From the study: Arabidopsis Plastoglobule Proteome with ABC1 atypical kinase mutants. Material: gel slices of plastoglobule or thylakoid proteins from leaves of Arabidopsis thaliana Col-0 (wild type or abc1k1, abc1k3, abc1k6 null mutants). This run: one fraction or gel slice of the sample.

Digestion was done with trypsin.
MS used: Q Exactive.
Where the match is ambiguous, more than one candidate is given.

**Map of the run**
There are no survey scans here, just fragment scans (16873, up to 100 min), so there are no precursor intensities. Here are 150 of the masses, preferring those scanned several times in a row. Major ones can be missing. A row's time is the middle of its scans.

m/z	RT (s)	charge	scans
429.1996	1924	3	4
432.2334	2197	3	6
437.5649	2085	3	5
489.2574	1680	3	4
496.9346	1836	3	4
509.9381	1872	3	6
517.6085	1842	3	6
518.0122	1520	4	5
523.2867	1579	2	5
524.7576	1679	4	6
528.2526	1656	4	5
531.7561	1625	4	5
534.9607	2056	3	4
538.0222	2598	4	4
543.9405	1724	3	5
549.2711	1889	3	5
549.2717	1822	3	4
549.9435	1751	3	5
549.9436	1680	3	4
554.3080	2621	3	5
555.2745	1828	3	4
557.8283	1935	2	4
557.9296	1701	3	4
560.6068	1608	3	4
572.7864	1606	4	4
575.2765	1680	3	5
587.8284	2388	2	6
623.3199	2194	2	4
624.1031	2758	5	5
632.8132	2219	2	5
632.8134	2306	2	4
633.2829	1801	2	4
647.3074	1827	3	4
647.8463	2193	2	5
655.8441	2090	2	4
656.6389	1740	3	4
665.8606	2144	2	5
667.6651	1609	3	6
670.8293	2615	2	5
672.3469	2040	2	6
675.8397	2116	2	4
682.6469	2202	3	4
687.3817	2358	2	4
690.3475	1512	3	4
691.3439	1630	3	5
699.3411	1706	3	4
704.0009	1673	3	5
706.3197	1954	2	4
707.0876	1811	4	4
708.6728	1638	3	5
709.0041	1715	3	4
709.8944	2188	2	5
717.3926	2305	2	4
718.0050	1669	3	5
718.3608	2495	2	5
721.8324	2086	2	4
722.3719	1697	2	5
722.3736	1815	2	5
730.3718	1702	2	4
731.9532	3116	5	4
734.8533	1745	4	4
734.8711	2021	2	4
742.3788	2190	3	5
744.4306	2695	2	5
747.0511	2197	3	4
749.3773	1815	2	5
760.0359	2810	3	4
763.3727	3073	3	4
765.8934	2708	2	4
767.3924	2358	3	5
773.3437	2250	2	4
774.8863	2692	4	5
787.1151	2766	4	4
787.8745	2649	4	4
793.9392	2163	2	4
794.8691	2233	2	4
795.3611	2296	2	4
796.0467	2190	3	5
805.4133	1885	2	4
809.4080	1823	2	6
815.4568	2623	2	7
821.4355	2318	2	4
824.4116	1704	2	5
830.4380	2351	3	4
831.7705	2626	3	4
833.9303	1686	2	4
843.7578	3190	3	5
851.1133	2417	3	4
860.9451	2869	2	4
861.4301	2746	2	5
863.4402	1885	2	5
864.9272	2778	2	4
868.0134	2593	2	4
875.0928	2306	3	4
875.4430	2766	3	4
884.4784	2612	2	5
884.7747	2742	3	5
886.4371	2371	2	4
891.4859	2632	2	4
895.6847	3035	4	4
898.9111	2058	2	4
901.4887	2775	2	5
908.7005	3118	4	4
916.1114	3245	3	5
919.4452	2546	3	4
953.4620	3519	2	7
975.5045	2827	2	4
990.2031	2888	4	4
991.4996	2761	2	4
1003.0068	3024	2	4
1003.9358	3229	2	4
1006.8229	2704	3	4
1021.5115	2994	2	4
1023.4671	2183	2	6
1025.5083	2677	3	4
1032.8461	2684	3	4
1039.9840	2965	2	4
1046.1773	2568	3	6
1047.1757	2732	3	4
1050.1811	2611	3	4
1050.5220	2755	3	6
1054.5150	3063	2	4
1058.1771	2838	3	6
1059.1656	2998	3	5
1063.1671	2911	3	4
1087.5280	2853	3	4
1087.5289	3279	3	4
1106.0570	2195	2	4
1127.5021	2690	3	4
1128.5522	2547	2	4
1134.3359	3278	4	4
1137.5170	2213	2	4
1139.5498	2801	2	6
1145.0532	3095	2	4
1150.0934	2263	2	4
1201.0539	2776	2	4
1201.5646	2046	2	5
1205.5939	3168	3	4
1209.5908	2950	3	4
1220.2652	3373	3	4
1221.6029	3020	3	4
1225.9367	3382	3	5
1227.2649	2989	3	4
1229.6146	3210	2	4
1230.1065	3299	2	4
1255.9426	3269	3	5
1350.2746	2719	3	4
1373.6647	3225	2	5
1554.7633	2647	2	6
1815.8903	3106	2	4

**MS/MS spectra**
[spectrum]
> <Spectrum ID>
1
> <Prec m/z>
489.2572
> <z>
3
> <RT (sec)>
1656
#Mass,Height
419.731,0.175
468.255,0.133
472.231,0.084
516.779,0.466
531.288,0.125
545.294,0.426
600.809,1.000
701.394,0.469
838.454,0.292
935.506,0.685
Annotation: 531.29 y4 | 701.39 y6 | 838.45 y7 | 419.73 y7++ | 935.51 y8 | 468.26 y8++ | 516.78 y9++ | 545.29 y10++ | 600.81 y11-NH3++
Possible sequences:
  TFQGPPHGIQVER [very strong, 99%]
Source protein: Ribulose bisphosphate carboxylase large chain (rbcL, O03042)

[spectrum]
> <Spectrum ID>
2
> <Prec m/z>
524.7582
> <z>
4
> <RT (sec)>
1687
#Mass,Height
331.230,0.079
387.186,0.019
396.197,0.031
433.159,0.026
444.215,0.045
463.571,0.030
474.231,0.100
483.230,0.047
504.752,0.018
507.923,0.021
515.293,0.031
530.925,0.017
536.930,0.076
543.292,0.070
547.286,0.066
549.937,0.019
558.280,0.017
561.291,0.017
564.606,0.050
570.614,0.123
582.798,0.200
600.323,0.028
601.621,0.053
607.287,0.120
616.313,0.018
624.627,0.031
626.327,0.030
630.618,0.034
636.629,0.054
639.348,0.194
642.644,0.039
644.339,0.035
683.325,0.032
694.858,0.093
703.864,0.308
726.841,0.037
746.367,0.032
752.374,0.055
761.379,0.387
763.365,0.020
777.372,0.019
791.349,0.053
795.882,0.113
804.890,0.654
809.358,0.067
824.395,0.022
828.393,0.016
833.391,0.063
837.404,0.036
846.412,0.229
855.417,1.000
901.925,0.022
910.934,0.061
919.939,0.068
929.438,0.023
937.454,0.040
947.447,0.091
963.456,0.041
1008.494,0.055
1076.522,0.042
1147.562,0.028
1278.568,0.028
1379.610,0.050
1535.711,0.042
Annotation: 543.29 y4 | 600.32 y5 | 483.23 y7++ | 547.29 y8++ | 582.80 y9++ | 639.35 y10++ | 703.86 y11++ | 761.38 y12++ | 507.92 y12+++ | 804.89 y13++ | 536.93 y13+++ | 855.42 y14++ | 570.61 y14+++ | 919.94 y15++ | 963.46 y16++ | 642.64 y16+++ | 387.19 b4 | 777.37 b14++ | 746.37 y6-NH3 | 947.45 y7-H2O | 474.23 y7-H2O++ | 1076.52 y8-NH3 | 1147.56 y9-NH3 | 694.86 y11-H2O++ | 752.37 y12-H2O++ | 795.88 y13-H2O++ | 846.41 y14-H2O++ | 910.93 y15-H2O++ | 1535.71 b14-H2O | 433.16 internal-ETSD
Possible sequences:
  AVSETSDELAKW(ox)YGPDRR [moderate, 70%]
Source protein: Chlorophyll a-b binding protein CP26, chloroplastic (LHCB5, Q9XF89), if the peptide is right

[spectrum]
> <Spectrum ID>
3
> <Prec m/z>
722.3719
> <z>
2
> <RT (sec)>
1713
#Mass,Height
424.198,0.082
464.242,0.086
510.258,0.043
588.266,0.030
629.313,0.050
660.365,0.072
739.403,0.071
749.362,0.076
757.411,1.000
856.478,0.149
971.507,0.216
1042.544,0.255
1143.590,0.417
Annotation: 464.24 y4 | 660.37 y6 | 757.41 y7 | 856.48 y8 | 971.51 y9 | 1042.54 y10 | 1143.59 y11 | 588.27 b6 | 739.40 y7-H2O | 510.26 internal-PPVSE
Possible sequences:
  SNVTADVPPVSETK [very strong, 99%]
Source protein: Protein THYLAKOID FORMATION 1, chloroplastic (THF1, Q9SKT0)

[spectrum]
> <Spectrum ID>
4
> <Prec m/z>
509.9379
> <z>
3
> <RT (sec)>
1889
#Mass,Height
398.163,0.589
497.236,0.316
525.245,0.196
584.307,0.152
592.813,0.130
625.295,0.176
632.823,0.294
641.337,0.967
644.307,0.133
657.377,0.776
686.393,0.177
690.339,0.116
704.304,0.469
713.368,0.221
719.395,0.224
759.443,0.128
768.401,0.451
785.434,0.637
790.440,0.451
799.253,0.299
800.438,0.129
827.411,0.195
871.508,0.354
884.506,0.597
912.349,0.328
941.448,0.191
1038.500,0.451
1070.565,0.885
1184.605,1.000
Annotation: 657.38 y5 | 785.43 y6 | 884.51 y7 | 1070.57 y9 | 1184.61 y10 | 592.81 y10++ | 641.34 y11++ | 644.31 b6 | 768.40 y6-NH3 | 632.82 y11-NH3++ | 497.24 internal-PNGEV | 625.30 internal-PNGEVQ
Possible sequences:
  VFPNGEVQYLHPK [very strong, 99%]
Source protein: Photosystem I reaction center subunit II-1, chloroplastic (psaD1, Q9S7H1) (or a close relative)

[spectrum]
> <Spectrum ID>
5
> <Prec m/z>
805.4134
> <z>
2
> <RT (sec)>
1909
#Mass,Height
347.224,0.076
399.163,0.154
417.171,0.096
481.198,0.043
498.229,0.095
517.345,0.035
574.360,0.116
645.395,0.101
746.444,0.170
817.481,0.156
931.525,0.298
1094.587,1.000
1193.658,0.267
Annotation: 574.36 y6 | 645.40 y7 | 746.44 y8 | 817.48 y9 | 931.53 y10 | 1094.59 y11 | 1193.66 y12 | 417.17 b4 | 399.16 b4-H2O | 498.23 b5-H2O
Possible sequences:
  SNNTVYNATAGGIISK [very strong, 99%]
Source protein: Cytochrome f (petA, P56771)

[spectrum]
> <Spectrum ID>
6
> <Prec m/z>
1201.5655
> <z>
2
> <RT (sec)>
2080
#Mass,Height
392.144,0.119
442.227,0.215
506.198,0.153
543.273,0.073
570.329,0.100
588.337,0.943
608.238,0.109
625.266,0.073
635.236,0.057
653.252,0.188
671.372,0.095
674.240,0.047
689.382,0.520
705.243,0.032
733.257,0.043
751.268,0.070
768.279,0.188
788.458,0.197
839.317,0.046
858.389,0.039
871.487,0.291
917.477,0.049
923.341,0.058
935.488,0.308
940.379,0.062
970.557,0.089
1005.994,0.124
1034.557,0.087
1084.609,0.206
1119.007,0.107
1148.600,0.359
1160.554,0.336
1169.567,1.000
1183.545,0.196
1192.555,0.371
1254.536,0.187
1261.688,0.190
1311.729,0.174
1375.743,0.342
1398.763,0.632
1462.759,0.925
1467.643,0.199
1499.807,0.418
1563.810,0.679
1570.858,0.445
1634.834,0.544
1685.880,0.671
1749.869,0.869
Annotation: 588.34 y5 | 689.38 y6 | 788.46 y7 | 935.49 y8 | 1034.56 y9 | 1148.60 y10 | 1261.69 y11 | 1375.74 y12 | 1462.76 y13 | 1563.81 y14 | 1634.83 y15 | 1749.87 y16 | 1005.99 y18++ | 392.14 b3 | 506.20 b4 | 653.25 b5 | 768.28 b6 | 839.32 b7 | 940.38 b8 | 1254.54 b11 | 1467.64 b13 | 570.33 y5-H2O | 671.37 y6-H2O | 871.49 y8-CH4SO | 917.48 y8-H2O | 970.56 y9-CH4SO | 1084.61 y10-CH4SO | 1311.73 y12-CH4SO | 1398.76 y13-CH4SO | 1499.81 y14-CH4SO | 1685.88 y16-CH4SO | 1119.01 y20-H2O++ | 635.24 b5-H2O | 751.27 b6-NH3 | 923.34 b8-NH3 | 625.27 a5 | 1169.57 prec-CH4SO++ | 1192.56 prec-H2O++ | 442.23 internal-PTDK
Possible sequences:
  FEDNFDATSNLNVM(ox)VTPTDKK [very strong, 99%]
Source protein: Oxygen-evolving enhancer protein 2-1, chloroplastic (PSBP1, Q42029)

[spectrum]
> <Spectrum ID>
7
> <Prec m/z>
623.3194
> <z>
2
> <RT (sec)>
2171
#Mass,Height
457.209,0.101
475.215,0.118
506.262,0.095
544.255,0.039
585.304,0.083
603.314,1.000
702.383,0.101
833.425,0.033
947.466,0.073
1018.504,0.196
Annotation: 506.26 y4 | 603.31 y5 | 702.38 y6 | 833.43 y7 | 947.47 y8 | 1018.50 y9 | 544.26 b5 | 585.30 y5-H2O | 457.21 internal-PPFD
Possible sequences:
  NIANMVPPFDK [very strong, 99%]
Source protein: Beta carbonic anhydrase 1, chloroplastic (BCA1, P27140) (or a close relative)

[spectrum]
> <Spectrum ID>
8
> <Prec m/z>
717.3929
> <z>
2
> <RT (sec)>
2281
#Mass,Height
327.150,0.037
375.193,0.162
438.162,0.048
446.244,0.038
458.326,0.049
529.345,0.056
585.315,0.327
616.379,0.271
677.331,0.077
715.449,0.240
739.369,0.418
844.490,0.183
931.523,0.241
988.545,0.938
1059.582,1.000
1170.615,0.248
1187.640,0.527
Annotation: 529.35 y5 | 616.38 y6 | 715.45 y7 | 844.49 y8 | 931.52 y9 | 988.55 y10 | 1059.58 y11 | 1187.64 y12 | 446.24 b4 | 1170.62 y12-NH3 | 585.32 y12-H2O++
Possible sequences:
  FVQAGSEVSALLGR [very strong, 99%]
Source protein: ATP synthase subunit beta, chloroplastic (atpB, P19366)

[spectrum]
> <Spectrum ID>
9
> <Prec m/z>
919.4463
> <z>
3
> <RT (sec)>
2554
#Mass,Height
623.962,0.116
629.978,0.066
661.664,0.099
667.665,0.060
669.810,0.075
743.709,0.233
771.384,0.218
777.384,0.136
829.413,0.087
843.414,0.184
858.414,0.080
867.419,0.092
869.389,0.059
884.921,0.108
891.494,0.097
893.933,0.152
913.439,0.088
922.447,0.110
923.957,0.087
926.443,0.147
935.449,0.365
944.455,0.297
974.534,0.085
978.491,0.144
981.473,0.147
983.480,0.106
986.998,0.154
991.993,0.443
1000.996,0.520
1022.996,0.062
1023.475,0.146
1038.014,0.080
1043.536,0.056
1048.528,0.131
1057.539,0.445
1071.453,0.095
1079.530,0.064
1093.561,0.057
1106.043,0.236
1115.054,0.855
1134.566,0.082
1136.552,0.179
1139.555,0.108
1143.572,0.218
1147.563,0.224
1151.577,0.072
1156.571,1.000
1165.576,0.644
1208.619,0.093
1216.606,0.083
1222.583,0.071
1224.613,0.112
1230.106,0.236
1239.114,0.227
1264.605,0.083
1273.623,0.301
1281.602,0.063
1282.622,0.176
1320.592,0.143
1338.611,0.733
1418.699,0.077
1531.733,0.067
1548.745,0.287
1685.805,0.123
Annotation: 1023.48 b9 | 1136.55 b10 | 1338.61 b12 | 669.81 b12++ | 1548.75 b14 | 1685.81 b15 | 843.41 b15++ | 893.93 b16++ | 944.46 b17++ | 1001.00 b18++ | 1057.54 b19++ | 1115.05 b20++ | 1165.58 b21++ | 1239.11 b22++ | 1282.62 b23++ | 869.39 b8-NH3 | 1320.59 b12-H2O | 1531.73 b14-NH3 | 884.92 b16-H2O++ | 935.45 b17-H2O++ | 991.99 b18-H2O++ | 1048.53 b19-H2O++ | 1106.04 b20-H2O++ | 1156.57 b21-H2O++ | 1230.11 b22-H2O++ | 1273.62 b23-H2O++ | 913.44 prec-H2O+++
Possible sequences:
  GPLNNW(diox)ATHLSDPLHTTIIDTFSSS [moderate, 70%]
Source protein: Chlorophyll a-b binding protein CP29.2, chloroplastic (LHCB4.2, Q9XF88) (or a close relative), if the peptide is right

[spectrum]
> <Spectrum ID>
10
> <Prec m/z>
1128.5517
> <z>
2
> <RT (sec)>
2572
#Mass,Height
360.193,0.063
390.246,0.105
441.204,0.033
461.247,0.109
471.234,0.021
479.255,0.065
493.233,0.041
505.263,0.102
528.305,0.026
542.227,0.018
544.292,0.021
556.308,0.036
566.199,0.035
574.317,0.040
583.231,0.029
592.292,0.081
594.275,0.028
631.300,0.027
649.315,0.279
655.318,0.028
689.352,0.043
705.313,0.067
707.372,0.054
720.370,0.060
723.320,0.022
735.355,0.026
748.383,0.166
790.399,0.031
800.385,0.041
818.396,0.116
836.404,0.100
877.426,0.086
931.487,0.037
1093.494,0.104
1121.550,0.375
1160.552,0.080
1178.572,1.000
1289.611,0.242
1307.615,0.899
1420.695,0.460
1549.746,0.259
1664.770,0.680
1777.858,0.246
Annotation: 505.26 y5 | 592.29 y6 | 649.32 y7 | 748.38 y8 | 877.43 y9 | 1121.55 y11 | 1178.57 y12 | 1307.62 y13 | 1420.70 y14 | 1549.75 y15 | 1664.77 y16 | 1777.86 y17 | 479.26 b4 | 707.37 b6 | 836.40 b7 | 631.30 y7-H2O | 1160.55 y12-H2O | 1289.61 y13-H2O | 360.19 b3-H2O | 461.25 b4-H2O | 574.32 b5-H2O | 689.35 b6-H2O | 818.40 b7-H2O | 931.49 b8-H2O | 493.23 internal-YTLD
Possible sequences:
  LTYTLDEIEGPFEVGSDGSVK [very strong, 99%]
Source protein: Oxygen-evolving enhancer protein 1-2, chloroplastic (PSBO2, Q9S841)

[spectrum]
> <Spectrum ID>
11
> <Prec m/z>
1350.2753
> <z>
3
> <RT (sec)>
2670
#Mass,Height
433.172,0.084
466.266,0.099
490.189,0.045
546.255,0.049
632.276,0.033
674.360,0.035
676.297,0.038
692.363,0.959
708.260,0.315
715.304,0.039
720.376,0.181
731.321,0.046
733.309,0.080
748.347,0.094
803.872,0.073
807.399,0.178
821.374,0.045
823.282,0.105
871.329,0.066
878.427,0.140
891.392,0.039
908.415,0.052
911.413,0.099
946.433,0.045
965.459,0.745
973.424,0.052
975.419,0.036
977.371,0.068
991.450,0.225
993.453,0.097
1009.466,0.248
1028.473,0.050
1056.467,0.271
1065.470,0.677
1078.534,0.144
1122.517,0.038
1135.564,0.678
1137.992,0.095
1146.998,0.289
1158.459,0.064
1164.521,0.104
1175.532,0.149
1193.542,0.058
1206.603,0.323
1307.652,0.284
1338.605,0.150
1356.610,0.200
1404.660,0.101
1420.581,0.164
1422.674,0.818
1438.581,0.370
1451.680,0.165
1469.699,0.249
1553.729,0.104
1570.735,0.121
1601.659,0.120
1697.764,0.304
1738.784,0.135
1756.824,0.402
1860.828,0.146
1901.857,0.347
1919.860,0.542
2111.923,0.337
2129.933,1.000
Annotation: 466.27 y4 | 692.36 y6 | 878.43 y8 | 965.46 y9 | 1078.53 y10 | 1135.56 y11 | 1206.60 y12 | 1307.65 y13 | 1422.67 y14 | 1697.76 y16 | 1860.83 y17 | 2129.93 y20 | 1065.47 y20++ | 1147.00 y21++ | 908.42 b8 | 1009.47 b9 | 1193.54 b11 | 1356.61 b12 | 1469.70 b13 | 1570.74 b14 | 1919.86 b17 | 1404.66 y14-H2O | 2111.92 y20-H2O | 1056.47 y20-H2O++ | 1137.99 y21-H2O++ | 891.39 b8-NH3 | 991.45 b9-H2O | 1175.53 b11-H2O | 1338.61 b12-H2O | 1451.68 b13-H2O | 1553.73 b14-NH3 | 1738.78 b16-H2O | 1901.86 b17-H2O | 433.17 internal-YPGD | 546.26 internal-PETFA | 676.30 internal-PFSENT | 708.26 internal-PGDYGW(diox)
Possible sequences:
  YLGPFSENTPSYLTGEYPGDYGW(diox)DTAGLSADPETFAK [strong, 90%]
Source protein: Chlorophyll a-b binding protein 2.2, chloroplastic (LHCB2.2, Q9S7J7) (or a close relative)

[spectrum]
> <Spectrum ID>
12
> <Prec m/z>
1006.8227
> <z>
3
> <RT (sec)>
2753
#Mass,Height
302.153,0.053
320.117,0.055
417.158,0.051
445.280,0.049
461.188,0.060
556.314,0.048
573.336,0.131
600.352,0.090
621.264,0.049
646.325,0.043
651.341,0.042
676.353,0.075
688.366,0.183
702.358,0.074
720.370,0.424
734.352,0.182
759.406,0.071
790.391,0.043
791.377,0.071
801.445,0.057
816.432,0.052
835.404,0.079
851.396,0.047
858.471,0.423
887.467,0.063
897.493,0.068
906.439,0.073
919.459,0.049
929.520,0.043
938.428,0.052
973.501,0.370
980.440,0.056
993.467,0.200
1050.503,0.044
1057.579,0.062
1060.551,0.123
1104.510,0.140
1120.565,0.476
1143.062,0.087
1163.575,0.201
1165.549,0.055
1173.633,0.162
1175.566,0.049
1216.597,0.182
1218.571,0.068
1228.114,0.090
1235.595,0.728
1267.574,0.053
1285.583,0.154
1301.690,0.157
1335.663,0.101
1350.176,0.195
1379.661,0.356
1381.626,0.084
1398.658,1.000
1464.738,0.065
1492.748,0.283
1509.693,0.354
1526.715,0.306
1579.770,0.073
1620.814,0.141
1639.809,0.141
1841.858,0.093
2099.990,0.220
Annotation: 445.28 y4 | 573.34 y5 | 688.37 y6 | 801.45 y7 | 858.47 y8 | 973.50 y9 | 1120.57 y10 | 1235.60 y11 | 1398.66 y12 | 1526.72 y13 | 1639.81 y14 | 2099.99 y18 | 1050.50 y18++ | 1143.06 y20++ | 1228.11 y22++ | 1350.18 y24++ | 621.26 b6 | 734.35 b7 | 791.38 b8 | 919.46 b9 | 1216.60 b12 | 1379.66 b13 | 1492.75 b14 | 1620.81 b15 | 556.31 y5-NH3 | 1218.57 y11-NH3 | 1381.63 y12-NH3 | 1509.69 y13-NH3 | 993.47 y17-NH3++ | 302.15 internal-PFG | 600.35 internal-PFGLGK
Possible sequences:
  GFDPFGLGKPAEYLQYDFDGLDQNLAK [very strong, 99%]
Source protein: Chlorophyll a-b binding protein CP29.3, chloroplastic (LHCB4.3, Q9S7W1)

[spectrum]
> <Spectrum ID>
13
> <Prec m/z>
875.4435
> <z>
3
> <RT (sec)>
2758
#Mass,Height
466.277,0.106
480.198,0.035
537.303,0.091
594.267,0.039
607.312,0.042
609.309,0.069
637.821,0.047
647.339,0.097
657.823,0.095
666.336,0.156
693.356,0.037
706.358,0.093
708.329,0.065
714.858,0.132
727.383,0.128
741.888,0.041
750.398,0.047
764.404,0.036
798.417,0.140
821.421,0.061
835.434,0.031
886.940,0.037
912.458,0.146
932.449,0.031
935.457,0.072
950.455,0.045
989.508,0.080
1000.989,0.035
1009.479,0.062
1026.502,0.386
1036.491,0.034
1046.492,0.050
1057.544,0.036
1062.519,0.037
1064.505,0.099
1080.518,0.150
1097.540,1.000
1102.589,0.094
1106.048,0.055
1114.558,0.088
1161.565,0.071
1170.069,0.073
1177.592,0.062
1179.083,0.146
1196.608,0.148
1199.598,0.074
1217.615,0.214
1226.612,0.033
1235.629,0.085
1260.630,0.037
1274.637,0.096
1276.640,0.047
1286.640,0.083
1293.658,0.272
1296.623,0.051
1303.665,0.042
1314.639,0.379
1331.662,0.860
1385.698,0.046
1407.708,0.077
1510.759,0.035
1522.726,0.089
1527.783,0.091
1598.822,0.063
Annotation: 537.30 y5 | 727.38 y6 | 798.42 y7 | 912.46 y8 | 1026.50 y9 | 1097.54 y10 | 1196.61 y11 | 1293.66 y12 | 647.34 y12++ | 1407.71 y13 | 1522.73 y14 | 886.94 y16++ | 1000.99 y18++ | 1057.54 y19++ | 1114.56 y20++ | 1179.08 y21++ | 1235.63 y22++ | 989.51 b9 | 1102.59 b10 | 1217.62 b11 | 609.31 b11++ | 1331.66 b12 | 666.34 b12++ | 714.86 b13++ | 1527.78 b14 | 764.40 b14++ | 1598.82 b15 | 1009.48 y9-NH3 | 1080.52 y10-NH3 | 1276.64 y12-NH3 | 935.46 y17-H2O++ | 1106.05 y20-NH3++ | 1170.07 y21-H2O++ | 1226.61 y22-H2O++ | 607.31 b6-NH3 | 835.43 b8-NH3 | 1199.60 b11-H2O | 1314.64 b12-NH3 | 657.82 b12-NH3++ | 706.36 b13-NH3++ | 1510.76 b14-NH3 | 1303.67 a12
Possible sequences:
  GPLENLLDHLDNPVANNAW(kyn)AFATK [strong, 90%]
Source protein: Chlorophyll a-b binding protein 3, chloroplastic (LHCB3, Q9S7M0)

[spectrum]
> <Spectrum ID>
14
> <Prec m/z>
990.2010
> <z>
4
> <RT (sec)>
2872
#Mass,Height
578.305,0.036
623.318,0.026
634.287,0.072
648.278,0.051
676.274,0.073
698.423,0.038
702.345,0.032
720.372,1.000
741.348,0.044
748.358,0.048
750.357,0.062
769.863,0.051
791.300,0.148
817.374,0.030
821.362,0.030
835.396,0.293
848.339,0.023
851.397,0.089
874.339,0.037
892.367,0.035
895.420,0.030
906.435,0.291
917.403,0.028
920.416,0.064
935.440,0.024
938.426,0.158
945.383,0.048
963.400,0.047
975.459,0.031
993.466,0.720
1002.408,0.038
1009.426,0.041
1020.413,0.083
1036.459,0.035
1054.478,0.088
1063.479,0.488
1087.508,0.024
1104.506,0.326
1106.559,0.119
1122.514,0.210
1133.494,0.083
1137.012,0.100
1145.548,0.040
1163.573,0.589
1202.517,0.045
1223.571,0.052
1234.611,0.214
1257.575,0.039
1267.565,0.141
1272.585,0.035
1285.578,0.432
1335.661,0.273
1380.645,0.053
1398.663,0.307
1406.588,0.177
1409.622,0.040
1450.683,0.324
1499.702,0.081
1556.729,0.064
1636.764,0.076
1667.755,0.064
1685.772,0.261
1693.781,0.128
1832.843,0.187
Annotation: 623.32 y5 | 720.37 y6 | 835.40 y7 | 906.44 y8 | 993.47 y9 | 1106.56 y10 | 1163.57 y11 | 1234.61 y12 | 1335.66 y13 | 1450.68 y14 | 1636.76 y15 | 1693.78 y16 | 1063.48 y20++ | 1137.01 y21++ | 578.31 b5 | 851.40 b8 | 938.43 b9 | 1122.51 b11 | 1285.58 b12 | 1398.66 b13 | 1499.70 b14 | 1556.73 b15 | 1685.77 b16 | 1832.84 b17 | 975.46 y9-H2O | 1054.48 y20-H2O++ | 920.42 b9-H2O | 1104.51 b11-H2O | 1267.57 b12-H2O | 1380.65 b13-H2O | 1667.76 b16-H2O | 1257.58 a12 | 676.27 internal-PGDYGW
Possible sequences:
  YLGPFSGESPSYLTGEFPGDYGWDTAGLSADPETFAR [very strong, 99%]
Source protein: Chlorophyll a-b binding protein 2, chloroplastic (LHCB1.1, P0CJ48) (or a close relative)

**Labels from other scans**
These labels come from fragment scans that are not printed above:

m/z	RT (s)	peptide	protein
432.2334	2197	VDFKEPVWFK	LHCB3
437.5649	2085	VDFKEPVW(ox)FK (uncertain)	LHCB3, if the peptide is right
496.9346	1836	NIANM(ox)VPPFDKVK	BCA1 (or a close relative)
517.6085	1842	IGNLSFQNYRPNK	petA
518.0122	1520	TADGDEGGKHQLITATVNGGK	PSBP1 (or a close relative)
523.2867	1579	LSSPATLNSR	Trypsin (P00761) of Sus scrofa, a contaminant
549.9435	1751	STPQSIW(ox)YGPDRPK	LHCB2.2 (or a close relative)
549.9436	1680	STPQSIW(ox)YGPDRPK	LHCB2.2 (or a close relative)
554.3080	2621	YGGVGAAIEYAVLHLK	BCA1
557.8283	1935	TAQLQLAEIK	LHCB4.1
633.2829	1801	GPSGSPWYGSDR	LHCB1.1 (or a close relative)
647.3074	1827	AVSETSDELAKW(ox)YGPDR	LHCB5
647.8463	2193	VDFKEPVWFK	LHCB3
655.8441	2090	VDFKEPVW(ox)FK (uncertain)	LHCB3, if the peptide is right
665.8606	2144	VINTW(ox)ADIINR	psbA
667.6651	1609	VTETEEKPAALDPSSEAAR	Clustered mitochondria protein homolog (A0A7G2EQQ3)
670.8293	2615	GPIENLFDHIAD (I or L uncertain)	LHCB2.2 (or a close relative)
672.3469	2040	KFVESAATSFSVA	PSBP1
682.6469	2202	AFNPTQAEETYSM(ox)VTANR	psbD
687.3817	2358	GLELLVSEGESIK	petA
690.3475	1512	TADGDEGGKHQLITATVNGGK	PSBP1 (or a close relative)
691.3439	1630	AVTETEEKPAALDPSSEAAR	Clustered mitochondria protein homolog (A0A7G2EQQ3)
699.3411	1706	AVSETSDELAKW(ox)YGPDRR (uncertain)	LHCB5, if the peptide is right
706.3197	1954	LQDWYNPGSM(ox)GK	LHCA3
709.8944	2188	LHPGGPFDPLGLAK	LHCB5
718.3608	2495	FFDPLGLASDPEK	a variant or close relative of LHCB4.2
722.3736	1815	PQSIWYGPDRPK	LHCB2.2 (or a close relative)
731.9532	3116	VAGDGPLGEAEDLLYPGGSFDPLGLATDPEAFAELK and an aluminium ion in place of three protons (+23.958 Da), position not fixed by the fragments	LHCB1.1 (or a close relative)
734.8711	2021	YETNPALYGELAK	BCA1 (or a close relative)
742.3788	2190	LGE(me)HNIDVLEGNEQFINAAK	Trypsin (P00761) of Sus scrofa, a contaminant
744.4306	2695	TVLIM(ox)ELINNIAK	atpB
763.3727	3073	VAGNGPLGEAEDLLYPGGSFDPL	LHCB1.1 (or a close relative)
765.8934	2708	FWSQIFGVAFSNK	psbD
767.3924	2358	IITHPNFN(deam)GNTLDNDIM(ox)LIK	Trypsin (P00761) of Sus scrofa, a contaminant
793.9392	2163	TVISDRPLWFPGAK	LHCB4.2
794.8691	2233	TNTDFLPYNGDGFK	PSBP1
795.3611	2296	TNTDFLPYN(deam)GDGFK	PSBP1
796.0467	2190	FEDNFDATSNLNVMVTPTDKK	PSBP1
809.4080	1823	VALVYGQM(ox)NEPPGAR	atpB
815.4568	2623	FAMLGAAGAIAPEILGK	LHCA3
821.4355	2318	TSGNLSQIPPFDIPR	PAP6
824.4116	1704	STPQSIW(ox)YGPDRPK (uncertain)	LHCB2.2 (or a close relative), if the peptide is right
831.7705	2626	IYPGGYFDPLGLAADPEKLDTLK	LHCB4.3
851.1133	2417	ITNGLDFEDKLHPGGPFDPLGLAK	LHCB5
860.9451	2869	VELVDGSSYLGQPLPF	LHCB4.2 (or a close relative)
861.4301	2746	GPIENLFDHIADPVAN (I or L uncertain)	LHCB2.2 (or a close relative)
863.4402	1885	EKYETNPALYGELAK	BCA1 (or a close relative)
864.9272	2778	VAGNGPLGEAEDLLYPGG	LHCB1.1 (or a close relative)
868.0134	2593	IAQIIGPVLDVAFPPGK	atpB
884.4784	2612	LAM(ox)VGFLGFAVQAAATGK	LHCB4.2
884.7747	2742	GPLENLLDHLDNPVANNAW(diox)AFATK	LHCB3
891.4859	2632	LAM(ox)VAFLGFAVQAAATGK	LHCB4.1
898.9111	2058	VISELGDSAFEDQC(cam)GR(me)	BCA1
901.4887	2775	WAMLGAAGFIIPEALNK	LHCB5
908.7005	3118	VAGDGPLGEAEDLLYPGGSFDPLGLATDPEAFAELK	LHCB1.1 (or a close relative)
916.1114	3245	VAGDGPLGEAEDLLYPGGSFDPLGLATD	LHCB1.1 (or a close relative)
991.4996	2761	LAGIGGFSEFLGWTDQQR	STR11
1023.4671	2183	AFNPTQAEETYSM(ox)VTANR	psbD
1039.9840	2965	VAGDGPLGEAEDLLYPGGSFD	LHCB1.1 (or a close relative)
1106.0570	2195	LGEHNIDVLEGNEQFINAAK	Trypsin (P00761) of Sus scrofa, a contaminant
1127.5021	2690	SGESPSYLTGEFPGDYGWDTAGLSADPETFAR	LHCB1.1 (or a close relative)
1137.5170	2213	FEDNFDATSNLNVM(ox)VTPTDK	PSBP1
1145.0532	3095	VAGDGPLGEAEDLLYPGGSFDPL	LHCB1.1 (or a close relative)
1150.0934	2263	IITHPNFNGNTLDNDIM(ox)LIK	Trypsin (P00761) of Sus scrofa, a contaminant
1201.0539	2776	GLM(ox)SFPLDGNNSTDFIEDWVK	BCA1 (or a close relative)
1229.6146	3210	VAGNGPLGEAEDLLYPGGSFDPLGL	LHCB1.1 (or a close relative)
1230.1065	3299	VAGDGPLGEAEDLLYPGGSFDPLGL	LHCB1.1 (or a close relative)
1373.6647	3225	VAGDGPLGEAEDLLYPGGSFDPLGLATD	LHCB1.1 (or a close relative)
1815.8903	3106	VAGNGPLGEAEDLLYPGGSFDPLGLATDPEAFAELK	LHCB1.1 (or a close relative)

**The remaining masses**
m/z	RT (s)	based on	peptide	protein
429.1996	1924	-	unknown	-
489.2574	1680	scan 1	TFQGPPHGIQVER	rbcL
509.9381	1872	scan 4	VFPNGEVQYLHPK	psaD1 (or a close relative)
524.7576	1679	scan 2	AVSETSDELAKW(ox)YGPDRR (uncertain)	LHCB5, if the peptide is right
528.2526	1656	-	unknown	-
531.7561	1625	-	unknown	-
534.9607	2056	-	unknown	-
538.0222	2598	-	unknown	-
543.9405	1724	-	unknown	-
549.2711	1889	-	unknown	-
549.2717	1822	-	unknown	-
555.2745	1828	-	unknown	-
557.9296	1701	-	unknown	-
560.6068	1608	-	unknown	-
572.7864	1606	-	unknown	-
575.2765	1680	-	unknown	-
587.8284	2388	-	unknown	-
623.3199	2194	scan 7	NIANMVPPFDK	BCA1 (or a close relative)
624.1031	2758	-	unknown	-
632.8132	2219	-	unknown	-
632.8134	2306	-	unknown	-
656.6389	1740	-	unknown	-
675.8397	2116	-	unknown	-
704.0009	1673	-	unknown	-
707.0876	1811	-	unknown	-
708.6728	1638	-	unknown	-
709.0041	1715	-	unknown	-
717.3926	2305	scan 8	FVQAGSEVSALLGR	atpB
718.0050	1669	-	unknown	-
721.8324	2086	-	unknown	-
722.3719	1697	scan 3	SNVTADVPPVSETK	THF1
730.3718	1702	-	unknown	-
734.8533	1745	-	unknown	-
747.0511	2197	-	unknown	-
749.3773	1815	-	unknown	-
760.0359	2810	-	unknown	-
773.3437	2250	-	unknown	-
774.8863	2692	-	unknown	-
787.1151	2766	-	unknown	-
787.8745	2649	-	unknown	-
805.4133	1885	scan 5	SNNTVYNATAGGIISK	petA
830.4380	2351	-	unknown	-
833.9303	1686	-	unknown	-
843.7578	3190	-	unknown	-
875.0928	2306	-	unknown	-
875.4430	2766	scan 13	GPLENLLDHLDNPVANNAW(kyn)AFATK	LHCB3
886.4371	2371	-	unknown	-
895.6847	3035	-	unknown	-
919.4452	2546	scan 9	GPLNNW(diox)ATHLSDPLHTTIIDTFSSS (uncertain)	LHCB4.2 (or a close relative), if the peptide is right
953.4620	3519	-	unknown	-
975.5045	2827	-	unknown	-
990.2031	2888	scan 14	YLGPFSGESPSYLTGEFPGDYGWDTAGLSADPETFAR	LHCB1.1 (or a close relative)
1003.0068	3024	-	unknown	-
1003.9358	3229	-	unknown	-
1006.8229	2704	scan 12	GFDPFGLGKPAEYLQYDFDGLDQNLAK	LHCB4.3
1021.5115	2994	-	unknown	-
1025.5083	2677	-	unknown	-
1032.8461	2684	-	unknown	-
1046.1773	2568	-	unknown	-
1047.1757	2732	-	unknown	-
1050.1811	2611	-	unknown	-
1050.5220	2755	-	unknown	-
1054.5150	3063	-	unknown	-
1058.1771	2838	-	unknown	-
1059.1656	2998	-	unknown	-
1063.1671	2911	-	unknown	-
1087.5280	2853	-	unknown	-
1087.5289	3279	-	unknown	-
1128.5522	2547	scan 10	LTYTLDEIEGPFEVGSDGSVK	PSBO2
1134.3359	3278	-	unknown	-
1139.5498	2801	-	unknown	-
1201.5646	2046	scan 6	FEDNFDATSNLNVM(ox)VTPTDKK	PSBP1
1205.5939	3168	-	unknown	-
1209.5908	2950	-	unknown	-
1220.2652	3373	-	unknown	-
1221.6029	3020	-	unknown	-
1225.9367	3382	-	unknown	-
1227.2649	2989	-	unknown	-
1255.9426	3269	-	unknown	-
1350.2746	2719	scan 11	YLGPFSENTPSYLTGEYPGDYGW(diox)DTAGLSADPETFAK	LHCB2.2 (or a close relative)
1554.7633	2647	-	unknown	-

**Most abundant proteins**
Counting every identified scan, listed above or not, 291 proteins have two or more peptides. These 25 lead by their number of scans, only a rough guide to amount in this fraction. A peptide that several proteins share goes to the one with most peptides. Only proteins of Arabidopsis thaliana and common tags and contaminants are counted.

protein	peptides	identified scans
Chlorophyll a-b binding protein CP26, chloroplastic (LHCB5, Q9XF89)	52	605
Chlorophyll a-b binding protein 2, chloroplastic (LHCB1.1, P0CJ48)	76	506
Trypsin (P00761, Sus scrofa), a common contaminant	17	287
Chlorophyll a-b binding protein 2.2, chloroplastic (LHCB2.2, Q9S7J7)	38	286
Chlorophyll a-b binding protein CP29.2, chloroplastic (LHCB4.2, Q9XF88)	32	193
Beta carbonic anhydrase 1, chloroplastic (BCA1, P27140)	28	171
Photosystem II D2 protein (psbD, P56761)	19	131
Chlorophyll a-b binding protein CP29.1, chloroplastic (LHCB4.1, Q07473)	9	112
Chlorophyll a-b binding protein 3, chloroplastic (LHCB3, Q9S7M0)	25	106
Oxygen-evolving enhancer protein 2-1, chloroplastic (PSBP1, Q42029)	12	87
Photosystem II protein D1 (psbA, P83755)	9	71
ATP synthase subunit beta, chloroplastic (atpB, P19366)	26	69
Cytochrome f (petA, P56771)	24	64
Oxygen-evolving enhancer protein 1-1, chloroplastic (PSBO1, P23321)	24	60
Photosystem I chlorophyll a/b-binding protein 3-1, chloroplastic (LHCA3, Q9SY97)	7	58
Chlorophyll a-b binding protein CP29.3, chloroplastic (LHCB4.3, Q9S7W1)	13	43
Thylakoid lumenal 29 kDa protein, chloroplastic (TL29, P82281)	15	37
Ribulose bisphosphate carboxylase large chain (rbcL, O03042)	16	35
ATP synthase subunit alpha, chloroplastic (atpA, P56757)	11	29
ADP,ATP carrier protein 1, mitochondrial (AAC1, P31167)	11	26
Protein THYLAKOID FORMATION 1, chloroplastic (THF1, Q9SKT0)	11	25
Uncharacterized protein At2g37660, chloroplastic (At2g37660, O80934)	12	24
Triosephosphate isomerase, chloroplastic (TIM, Q9SKP6)	11	24
Probable ribose-5-phosphate isomerase 3, chloroplastic (RPI3, Q9S726)	8	22
Calcium sensing receptor, chloroplastic (CAS, Q9FN48)	10	20